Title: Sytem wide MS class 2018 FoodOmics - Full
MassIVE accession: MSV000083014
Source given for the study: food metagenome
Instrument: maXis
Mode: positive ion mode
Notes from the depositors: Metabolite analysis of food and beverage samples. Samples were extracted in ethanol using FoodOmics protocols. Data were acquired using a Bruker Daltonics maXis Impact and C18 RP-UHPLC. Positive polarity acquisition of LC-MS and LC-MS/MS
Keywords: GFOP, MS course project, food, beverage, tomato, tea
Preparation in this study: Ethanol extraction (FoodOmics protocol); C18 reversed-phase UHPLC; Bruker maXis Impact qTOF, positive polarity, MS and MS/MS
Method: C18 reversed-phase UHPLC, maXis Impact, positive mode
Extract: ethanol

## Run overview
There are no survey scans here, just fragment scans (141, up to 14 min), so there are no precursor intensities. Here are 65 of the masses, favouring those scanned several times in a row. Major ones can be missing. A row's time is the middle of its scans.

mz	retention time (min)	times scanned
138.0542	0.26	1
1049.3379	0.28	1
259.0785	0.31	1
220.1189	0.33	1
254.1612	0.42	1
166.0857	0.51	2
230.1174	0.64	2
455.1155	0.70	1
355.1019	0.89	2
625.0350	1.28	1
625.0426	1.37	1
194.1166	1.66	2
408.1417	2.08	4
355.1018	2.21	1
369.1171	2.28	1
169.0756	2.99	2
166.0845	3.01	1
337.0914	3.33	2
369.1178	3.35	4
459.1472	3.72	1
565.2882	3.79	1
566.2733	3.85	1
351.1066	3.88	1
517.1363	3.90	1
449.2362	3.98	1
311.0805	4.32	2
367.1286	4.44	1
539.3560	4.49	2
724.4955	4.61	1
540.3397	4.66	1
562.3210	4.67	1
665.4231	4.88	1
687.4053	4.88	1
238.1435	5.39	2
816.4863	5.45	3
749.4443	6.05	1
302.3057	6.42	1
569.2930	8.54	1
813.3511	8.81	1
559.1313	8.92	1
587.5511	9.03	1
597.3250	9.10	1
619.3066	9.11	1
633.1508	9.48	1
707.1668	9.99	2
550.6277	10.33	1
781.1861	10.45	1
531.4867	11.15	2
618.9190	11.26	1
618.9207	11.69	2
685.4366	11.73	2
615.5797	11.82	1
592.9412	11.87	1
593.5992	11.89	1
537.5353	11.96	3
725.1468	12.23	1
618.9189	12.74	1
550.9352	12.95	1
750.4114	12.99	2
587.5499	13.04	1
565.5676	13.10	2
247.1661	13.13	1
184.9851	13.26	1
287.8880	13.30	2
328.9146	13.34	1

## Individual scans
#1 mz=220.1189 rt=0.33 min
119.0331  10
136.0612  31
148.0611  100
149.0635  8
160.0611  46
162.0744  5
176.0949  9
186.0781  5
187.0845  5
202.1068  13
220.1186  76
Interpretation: [M+H]+ of C10H13N5O; best candidate, uncertain: Zeatin, CC(=CCNc1nc[nH]c2ncnc1-2)CO. Class: Imidazopyrimidines.
Peak formulas, by exact mass: 220.1186 = precursor | 202.1068 = C10H12N5+ (loss of H2O) | 160.0611 = C7H6N5+ (loss of C3H8O) | 148.0611 = C6H6N5+ (loss of C4H8O) | 136.0612 = C5H6N5+ (loss of C5H8O)
Structure candidates for C10H13N5O [M+H]+, most likely first: Zeatin, CC(=CCNc1nc[nH]c2ncnc1-2)CO: 52% | CC1(C)OC1CNc1ncnc2nc[nH]c12 (in silico): 7% | 3-ethyl-1-(7H-purin-6-yl)azetidin-3-ol, CCC1(O)CN(c2ncnc3nc[nH]c23)C1: 4% | something else: 37%

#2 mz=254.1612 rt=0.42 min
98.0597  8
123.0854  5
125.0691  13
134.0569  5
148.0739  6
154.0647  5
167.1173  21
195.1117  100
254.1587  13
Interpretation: [M+H]+ of C11H19N5O2; a weak lead is Verpacamide A, NC(N)=NCCCC1NC(=O)C2CCCN2C1=O or something close to it.
Peak formulas, by exact mass: 254.1587 = precursor | 195.1117 = C10H15N2O2+ (loss of CH5N3) | 167.1173 = C9H15N2O+ (loss of C2H5N3O) | 98.0597 = C5H8NO+

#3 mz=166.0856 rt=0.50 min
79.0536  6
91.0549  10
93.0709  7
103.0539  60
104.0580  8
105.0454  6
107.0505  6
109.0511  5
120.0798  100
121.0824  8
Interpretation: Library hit: Phenylalanine; C9H11NO2; [M+H]+; NC(Cc1ccccc1)C(=O)O.
Peak formulas, by exact mass: 120.0798 = C8H10N+ phenylalanine immonium | 103.0539 = C8H7+ (loss of CH5NO2) | 91.0549 = C7H7+ benzyl/tropylium | 79.0536 = C6H7+ (piece *c1ccccc1)

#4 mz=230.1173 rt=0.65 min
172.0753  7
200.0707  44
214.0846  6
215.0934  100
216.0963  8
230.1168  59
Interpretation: C14H16NO2+; most likely C14H15NO2 as [M+H]+. No structure assigned.
Peak formulas, by exact mass: 230.1168 = precursor | 215.0934 = C13H13NO2+• | 214.0846 = C13H12NO2+ (loss of CH4) | 200.0707 = C12H10NO2+ (loss of C2H6) | 172.0753 = C11H10NO+ (loss of C3H6O)

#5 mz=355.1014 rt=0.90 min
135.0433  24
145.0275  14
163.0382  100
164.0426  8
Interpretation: Chlorogenic Acid, C16H18O9, [M+H]+, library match (level 2). SMILES O=C(C=Cc1ccc(O)c(O)c1)OC1CC(O)(C(=O)O)CC(O)C1O The spectrum does not separate it from Cryptochlorogenic acid (O=C(C=Cc1ccc(O)c(O)c1)OC1C(O)CC(O)(C(=O)O)CC1O). Belongs to Organooxygen compounds.
Peak formulas, by exact mass: 163.0382 = C9H7O3+ | 145.0275 = C9H5O2+ | 135.0433 = C8H7O2+

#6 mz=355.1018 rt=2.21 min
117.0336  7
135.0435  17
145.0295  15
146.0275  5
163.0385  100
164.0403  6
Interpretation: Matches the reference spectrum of Chlorogenic Acid. Formula C16H18O9, ion [M+H]+, structure O=C(C=Cc1ccc(O)c(O)c1)OC1CC(O)(C(=O)O)CC(O)C1O. The isomer Cryptochlorogenic acid (O=C(C=Cc1ccc(O)c(O)c1)OC1C(O)CC(O)(C(=O)O)CC1O) fits about as well.
Peak formulas, by exact mass: 163.0385 = C9H7O3+ | 135.0435 = C8H7O2+ | 117.0336 = C8H5O+

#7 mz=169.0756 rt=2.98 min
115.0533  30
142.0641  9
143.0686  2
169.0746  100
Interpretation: [M+H]+ of C11H8N2; best candidate, uncertain: Norharman, c1ccc2c(c1)[nH]c1cnccc12. Class: Indoles and derivatives.
Peak formulas, by exact mass: 169.0746 = precursor | 142.0641 = C10H8N+ (loss of HCN) | 115.0533 = C9H7+ (loss of C2H2N2)
Structure candidates for C11H8N2 [M+H]+, most likely first: Norharman, c1ccc2c(c1)[nH]c1cnccc12: 63% | Carboline, c1ccc2c(c1)[nH]c1ncccc12: 4% | something else: 33%

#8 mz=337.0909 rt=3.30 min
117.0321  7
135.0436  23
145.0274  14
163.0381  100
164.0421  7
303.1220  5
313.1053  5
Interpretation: C16H17O8+; most likely C16H16O8 as [M+H]+. No structure assigned.
Peak formulas, by exact mass: 163.0381 = C9H7O3+ | 145.0274 = C9H5O2+ | 135.0436 = C8H7O2+ | 117.0321 = C8H5O+
Structure candidates for C16H16O8 [M+H]+, most likely first: Dactylifric acid, O=C(C=Cc1ccc(O)c(O)c1)OC1C=C(C(=O)O)CC(O)C1O: 14% | 3-Caffeoylquinic acid lactone, O=C(C=Cc1ccc(O)c(O)c1)OC1CC2(O)CC(OC2=O)C1O: 9% | 4-o-caffeoylshikimic acid, O=C(C=Cc1ccc(O)c(O)c1)OC1C(O)C=C(C(=O)O)CC1O: 7% | O=C(C=Cc1ccc(O)c(O)c1)OC12CC(O)C(O)C(C1)OC2=O: 5% | something else: 65%

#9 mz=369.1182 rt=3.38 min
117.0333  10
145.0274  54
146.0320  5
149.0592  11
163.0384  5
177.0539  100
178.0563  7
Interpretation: [M+H]+ of C17H20O9; best candidate, uncertain: 3-O-Feruloylquinic acid, COc1cc(C=CC(=O)OC2CC(O)(C(=O)O)CC(O)C2O)ccc1O. Class: Organooxygen compounds.
Peak formulas, by exact mass: 177.0539 = C10H9O3+ | 163.0384 = C9H7O3+ | 149.0592 = C9H9O2+ | 145.0274 = C9H5O2+ | 117.0333 = C8H5O+
Structure candidates for C17H20O9 [M+H]+, most likely first: 3-O-Feruloylquinic acid, COc1cc(C=CC(=O)OC2CC(O)(C(=O)O)CC(O)C2O)ccc1O: 54% | COc1ccc(C=CC(=O)OC2CC(O)(C(=O)O)CC(O)C2O)cc1O: 8% | 4-Feruloylquinic acid, COc1cc(C=CC(=O)OC2C(O)CC(O)(C(=O)O)CC2O)ccc1O: 4% | something else: 34%

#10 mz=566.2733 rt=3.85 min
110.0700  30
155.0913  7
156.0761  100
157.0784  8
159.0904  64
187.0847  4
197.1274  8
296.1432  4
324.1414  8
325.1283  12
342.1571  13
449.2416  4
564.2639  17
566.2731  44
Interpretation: C28H36N7O6+; most likely C28H35N7O6 as [M+H]+. No structure assigned.
Peak formulas, by exact mass: 566.2731 = precursor | 325.1283 = C17H17N4O3+ | 296.1432 = C22H18N+ | 197.1274 = C10H17N2O2+ | 159.0904 = C10H11N2+ | 156.0761 = C6H10N3O2+ | 155.0913 = C6H11N4O+ | 110.0700 = C5H8N3+
Structure candidates for C28H35N7O6 [M+H]+, most likely first: CCC(C)C(NC(=O)C1CCC(=O)N1)C(=O)NC(Cc1c[nH]c2ccccc12)C(=O)NC(Cc1cnc[nH]1)C(=O)O (in silico): 16% | CC(C)CC(NC(=O)C1CCC(=O)N1)C(=O)NC(Cc1c[nH]c2ccccc12)C(=O)NC(Cc1cnc[nH]1)C(=O)O (in silico): 6% | something else: 78%

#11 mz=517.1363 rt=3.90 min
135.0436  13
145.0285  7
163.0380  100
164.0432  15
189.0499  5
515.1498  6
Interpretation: [M+H]+ of C25H24O12: Isochlorogenic acid A, O=C(C=Cc1ccc(O)c(O)c1)OC1CC(O)(C(=O)O)CC(OC(=O)C=Cc2ccc(O)c(O)c2)C1O, or an isomer much like it. Class: Organooxygen compounds.
Peak formulas, by exact mass: 163.0380 = C9H7O3+ | 145.0285 = C9H5O2+ | 135.0436 = C8H7O2+
Structure candidates for C25H24O12 [M+H]+, most likely first: Isochlorogenic acid A, O=C(C=Cc1ccc(O)c(O)c1)OC1CC(O)(C(=O)O)CC(OC(=O)C=Cc2ccc(O)c(O)c2)C1O: 41% | 3,4-di-O-caffeoylquinic acid, O=C(C=Cc1ccc(O)c(O)c1)OC1CC(O)(C(=O)O)CC(O)C1OC(=O)C=Cc1ccc(O)c(O)c1: 17% | Cynarin, O=C(C=Cc1ccc(O)c(O)c1)OC1CC(OC(=O)C=Cc2ccc(O)c(O)c2)(C(=O)O)CC(O)C1O: 13% | 1,4-Dicaffeoylquinic acid, O=C(C=Cc1ccc(O)c(O)c1)OC1C(O)CC(OC(=O)C=Cc2ccc(O)c(O)c2)(C(=O)O)CC1O: 6% | something else: 23%

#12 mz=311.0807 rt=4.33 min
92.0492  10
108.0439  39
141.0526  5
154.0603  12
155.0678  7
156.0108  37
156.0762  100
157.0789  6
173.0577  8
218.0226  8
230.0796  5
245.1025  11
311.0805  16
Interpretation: Likely Sulfadimethoxine, COc1cc(NS(=O)(=O)c2ccc(N)cc2)nc(OC)n1 (C12H14N4O4S, [M+H]+). Class: Benzene and substituted derivatives.
Peak formulas, by exact mass: 311.0805 = precursor | 245.1025 = C12H13N4O2+ (loss of H2O2S) | 218.0226 = C6H8N3O4S+ (piece *S(=O)(=O)Nc1cc(OC)nc(OC)n1) | 156.0762 = C6H10N3O2+ (piece *Nc1cc(OC)nc(OC)n1) | 156.0108 = C6H6NO2S+ (piece *S(=O)(=O)c1ccc(N)cc1) | 154.0603 = C6H8N3O2+ (piece *Nc1cc(OC)nc(OC)n1) | 108.0439 = C6H6NO+ | 92.0492 = C6H6N+ (piece *c1ccc(N)cc1)
Structure candidates for C12H14N4O4S [M+H]+, most likely first: Sulfadimethoxine, COc1cc(NS(=O)(=O)c2ccc(N)cc2)nc(OC)n1: 79% | sulphamoprine, COc1cc(OC)nc(NS(=O)(=O)c2ccc(N)cc2)n1: 9% | Sulfadoxine, COc1ncnc(NS(=O)(=O)c2ccc(N)cc2)c1OC: 5% | something else: 7%

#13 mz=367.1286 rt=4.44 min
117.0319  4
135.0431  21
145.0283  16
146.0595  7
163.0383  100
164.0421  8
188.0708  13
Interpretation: [M+H]+ of N-Caffeoyltryptophan (C20H18N2O5); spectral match. O=C(C=Cc1ccc(O)c(O)c1)NC(Cc1c[nH]c2ccccc12)C(=O)O. Class: Carboxylic acids and derivatives.
Peak formulas, by exact mass: 188.0708 = C11H10NO2+ (piece *C(Cc1c[nH]c2ccccc12)C(=O)O) | 163.0383 = C9H7O3+ caffeoyl acylium | 146.0595 = C9H8NO+ | 145.0283 = C9H5O2+ | 135.0431 = C8H7O2+ (piece *C=Cc1ccc(O)c(O)c1)

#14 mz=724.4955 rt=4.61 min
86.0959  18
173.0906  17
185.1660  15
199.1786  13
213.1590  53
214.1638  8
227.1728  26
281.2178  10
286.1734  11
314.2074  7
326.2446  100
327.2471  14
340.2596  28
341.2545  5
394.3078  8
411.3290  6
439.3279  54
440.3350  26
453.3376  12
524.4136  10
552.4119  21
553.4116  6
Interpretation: C36H66N7O8+; most likely C36H65N7O8 as [M+H]+. No structure assigned.
Peak formulas, by exact mass: 453.3376 = C19H45N6O6+ | 394.3078 = C27H40NO+ | 341.2545 = C17H33N4O3+ | 281.2178 = C11H29N4O4+ | 213.1590 = C11H21N2O2+ | 173.0906 = C7H13N2O3+ | 86.0959 = C5H12N+

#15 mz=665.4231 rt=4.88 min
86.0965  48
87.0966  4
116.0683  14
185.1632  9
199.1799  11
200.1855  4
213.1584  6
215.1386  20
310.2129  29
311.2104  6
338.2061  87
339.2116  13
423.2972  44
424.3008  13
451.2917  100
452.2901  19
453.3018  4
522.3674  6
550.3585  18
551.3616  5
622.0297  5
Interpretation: C33H57N6O8+; most likely C33H56N6O8 as [M+H]+. No structure assigned.
Peak formulas, by exact mass: 550.3585 = C28H48N5O6+ | 522.3674 = C32H48N3O3+ | 453.3018 = C18H41N6O7+ | 452.2901 = C29H40O4+• | 451.2917 = C23H39N4O5+ | 338.2061 = C17H28N3O4+ | 311.2104 = C20H27N2O+ | 215.1386 = C10H19N2O3+ | 213.1584 = C11H21N2O2+ | 199.1799 = C11H23N2O+ | 185.1632 = C10H21N2O+ | 86.0965 = C5H12N+

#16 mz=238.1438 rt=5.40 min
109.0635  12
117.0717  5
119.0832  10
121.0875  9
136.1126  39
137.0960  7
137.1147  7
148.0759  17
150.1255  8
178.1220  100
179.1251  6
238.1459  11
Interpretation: C13H20NO3+; most likely C13H19NO3 as [M+H]+. No structure assigned.
Peak formulas, by exact mass: 178.1220 = C11H16NO+ (loss of C2H4O2) | 148.0759 = C9H10NO+ (loss of C4H10O2) | 137.0960 = C9H13O+ | 109.0635 = C7H9O+

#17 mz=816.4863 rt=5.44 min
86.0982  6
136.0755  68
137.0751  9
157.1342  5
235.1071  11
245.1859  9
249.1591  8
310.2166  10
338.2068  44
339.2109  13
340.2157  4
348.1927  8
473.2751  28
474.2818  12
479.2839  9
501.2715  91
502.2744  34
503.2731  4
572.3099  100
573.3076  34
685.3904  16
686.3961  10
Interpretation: C41H66N7O10+; most likely C41H65N7O10 as [M+H]+. No structure assigned.
Peak formulas, by exact mass: 573.3076 = C26H45N4O10+ | 572.3099 = C31H44N2O8+• | 501.2715 = C26H37N4O6+ | 310.2166 = C21H28NO+ | 249.1591 = C14H21N2O2+ | 245.1859 = C12H25N2O3+ | 235.1071 = C12H15N2O3+ | 136.0755 = C8H10NO+

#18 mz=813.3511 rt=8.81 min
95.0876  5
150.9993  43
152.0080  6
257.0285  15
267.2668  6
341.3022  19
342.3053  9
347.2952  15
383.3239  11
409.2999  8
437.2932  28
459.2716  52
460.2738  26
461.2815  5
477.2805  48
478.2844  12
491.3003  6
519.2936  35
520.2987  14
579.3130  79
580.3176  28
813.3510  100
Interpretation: [M+Na]+ of C37H58O18; a weak lead is CCCCCCCCCCCCCCCCCC(=O)OCC(COC(=O)C(OC(C)=O)C(OC(C)=O)C(=O)O)OC(=O)C(OC(C)=O)C(OC(C)=O)C(=O)O or something close to it.
Peak formulas, by exact mass: 813.3510 = precursor | 491.3003 = C28H43O7+ | 347.2952 = C23H39O2+ | 341.3022 = C21H41O3+ | 267.2668 = C18H35O+ | 257.0285 = C10H9O8+ | 150.9993 = C5H4NaO4+

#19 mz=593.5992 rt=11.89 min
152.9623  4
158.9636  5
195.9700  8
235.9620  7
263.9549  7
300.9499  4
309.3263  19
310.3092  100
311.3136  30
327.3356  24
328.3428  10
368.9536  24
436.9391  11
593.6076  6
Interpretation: Likely CCCCCCCCCCCCCCCCCC(=O)NCCNC(=O)CCCCCCCCCCCCCCCCC or a close isomer (C38H76N2O2, [M+H]+).
Peak formulas, by exact mass: 327.3356 = C20H43N2O+ | 310.3092 = C20H40NO+ | 309.3263 = C20H41N2+

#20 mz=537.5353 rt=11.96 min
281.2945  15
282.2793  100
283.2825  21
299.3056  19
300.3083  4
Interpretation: [M+H]+ of C34H68N2O2; a weak lead is N-[2-(hexadecanoylamino)ethyl]hexadecanamide, CCCCCCCCCCCCCCCC(=O)NCCNC(=O)CCCCCCCCCCCCCCC or something close to it. Class: Fatty Acyls.
Peak formulas, by exact mass: 299.3056 = C18H39N2O+ | 282.2793 = C18H36NO+ | 281.2945 = C18H37N2+

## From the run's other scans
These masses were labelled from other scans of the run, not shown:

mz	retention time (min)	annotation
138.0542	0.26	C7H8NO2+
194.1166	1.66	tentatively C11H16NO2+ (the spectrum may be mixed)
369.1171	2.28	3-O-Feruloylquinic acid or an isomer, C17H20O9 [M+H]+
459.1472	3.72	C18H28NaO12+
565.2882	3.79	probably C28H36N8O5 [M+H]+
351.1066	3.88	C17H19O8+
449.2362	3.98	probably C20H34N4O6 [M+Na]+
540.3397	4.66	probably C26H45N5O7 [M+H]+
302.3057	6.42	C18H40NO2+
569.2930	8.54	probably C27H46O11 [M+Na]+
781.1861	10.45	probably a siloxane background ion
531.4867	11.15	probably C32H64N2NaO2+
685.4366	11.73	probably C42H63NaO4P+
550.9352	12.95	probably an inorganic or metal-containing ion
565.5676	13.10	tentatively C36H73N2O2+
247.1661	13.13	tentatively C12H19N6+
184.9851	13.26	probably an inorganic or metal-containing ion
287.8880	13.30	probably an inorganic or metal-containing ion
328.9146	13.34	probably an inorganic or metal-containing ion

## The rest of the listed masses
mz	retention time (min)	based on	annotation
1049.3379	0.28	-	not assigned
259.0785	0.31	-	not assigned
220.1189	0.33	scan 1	tentatively Zeatin, C10H13N5O [M+H]+
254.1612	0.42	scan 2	tentatively Verpacamide A or an isomer, C11H19N5O2 [M+H]+
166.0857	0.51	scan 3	putatively Phenylalanine, C9H11NO2 [M+H]+
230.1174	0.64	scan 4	probably C14H15NO2 [M+H]+
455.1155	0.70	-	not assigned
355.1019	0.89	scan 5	putatively Chlorogenic Acid or an isomer, C16H18O9 [M+H]+
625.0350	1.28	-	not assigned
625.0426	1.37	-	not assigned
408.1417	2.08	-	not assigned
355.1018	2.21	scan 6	putatively Chlorogenic Acid or an isomer, C16H18O9 [M+H]+
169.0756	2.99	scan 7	tentatively Norharman, C11H8N2 [M+H]+
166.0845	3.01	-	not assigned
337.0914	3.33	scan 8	probably C16H16O8 [M+H]+
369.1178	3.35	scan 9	tentatively 3-O-Feruloylquinic acid, C17H20O9 [M+H]+
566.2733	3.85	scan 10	probably C28H35N7O6 [M+H]+
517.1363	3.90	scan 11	Isochlorogenic acid A or an isomer, C25H24O12 [M+H]+
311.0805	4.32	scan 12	likely Sulfadimethoxine, C12H14N4O4S [M+H]+, often an added standard
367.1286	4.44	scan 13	putatively N-Caffeoyltryptophan, C20H18N2O5 [M+H]+
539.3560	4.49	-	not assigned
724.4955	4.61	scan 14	probably C36H65N7O8 [M+H]+
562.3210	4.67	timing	probably [M+Na]+ of the molecule that gives 540.3397 (C26H45N5O7)
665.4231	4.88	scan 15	probably C33H56N6O8 [M+H]+
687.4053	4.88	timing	probably [M+Na]+ of the molecule that gives 665.4231 (C33H56N6O8)
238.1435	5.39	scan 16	probably C13H19NO3 [M+H]+
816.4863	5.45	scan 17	probably C41H65N7O10 [M+H]+
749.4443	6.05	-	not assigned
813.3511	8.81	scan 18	tentatively CCCCCCCCCCCCCCCCCC(=O)OCC(COC(=O)C(OC(C)=O)C(OC(C)=O)C(=O)O)OC(=O)C(OC(C)=O)C(OC(C)=O)C(=O)O or an isomer, C37H58O18 [M+Na]+
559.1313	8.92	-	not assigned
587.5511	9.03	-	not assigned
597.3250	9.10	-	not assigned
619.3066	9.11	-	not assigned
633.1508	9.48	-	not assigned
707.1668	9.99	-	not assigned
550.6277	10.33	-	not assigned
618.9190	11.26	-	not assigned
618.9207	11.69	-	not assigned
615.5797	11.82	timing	probably [M+Na]+ of the molecule that gives 593.5992 (C38H76N2O2), usually a lab contaminant
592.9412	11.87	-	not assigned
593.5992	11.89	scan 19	likely CCCCCCCCCCCCCCCCCC(=O)NCCNC(=O)CCCCCCCCCCCCCCCCC or an isomer, C38H76N2O2 [M+H]+, usually a lab contaminant
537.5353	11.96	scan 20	tentatively N-[2-(hexadecanoylamino)ethyl]hexadecanamide or an isomer, C34H68N2O2 [M+H]+, usually a lab contaminant
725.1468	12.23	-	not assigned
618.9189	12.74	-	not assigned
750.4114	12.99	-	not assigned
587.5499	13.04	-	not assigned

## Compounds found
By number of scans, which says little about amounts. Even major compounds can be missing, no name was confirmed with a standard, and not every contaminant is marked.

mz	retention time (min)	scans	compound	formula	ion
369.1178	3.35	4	tentatively 3-O-Feruloylquinic acid	C17H20O9	[M+H]+
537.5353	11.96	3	tentatively N-[2-(hexadecanoylamino)ethyl]hexadecanamide or an isomer, usually a lab contaminant	C34H68N2O2	[M+H]+
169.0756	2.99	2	tentatively Norharman	C11H8N2	[M+H]+
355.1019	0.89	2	putatively Chlorogenic Acid or an isomer	C16H18O9	[M+H]+
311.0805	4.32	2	likely Sulfadimethoxine, often an added standard	C12H14N4O4S	[M+H]+
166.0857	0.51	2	putatively Phenylalanine	C9H11NO2	[M+H]+
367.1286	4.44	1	putatively N-Caffeoyltryptophan	C20H18N2O5	[M+H]+
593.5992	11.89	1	likely CCCCCCCCCCCCCCCCCC(=O)NCCNC(=O)CCCCCCCCCCCCCCCCC or an isomer, usually a lab contaminant	C38H76N2O2	[M+H]+
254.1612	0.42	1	tentatively Verpacamide A or an isomer	C11H19N5O2	[M+H]+
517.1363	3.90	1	Isochlorogenic acid A or an isomer	C25H24O12	[M+H]+
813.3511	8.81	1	tentatively CCCCCCCCCCCCCCCCCC(=O)OCC(COC(=O)C(OC(C)=O)C(OC(C)=O)C(=O)O)OC(=O)C(OC(C)=O)C(OC(C)=O)C(=O)O or an isomer	C37H58O18	[M+Na]+
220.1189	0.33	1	tentatively Zeatin	C10H13N5O	[M+H]+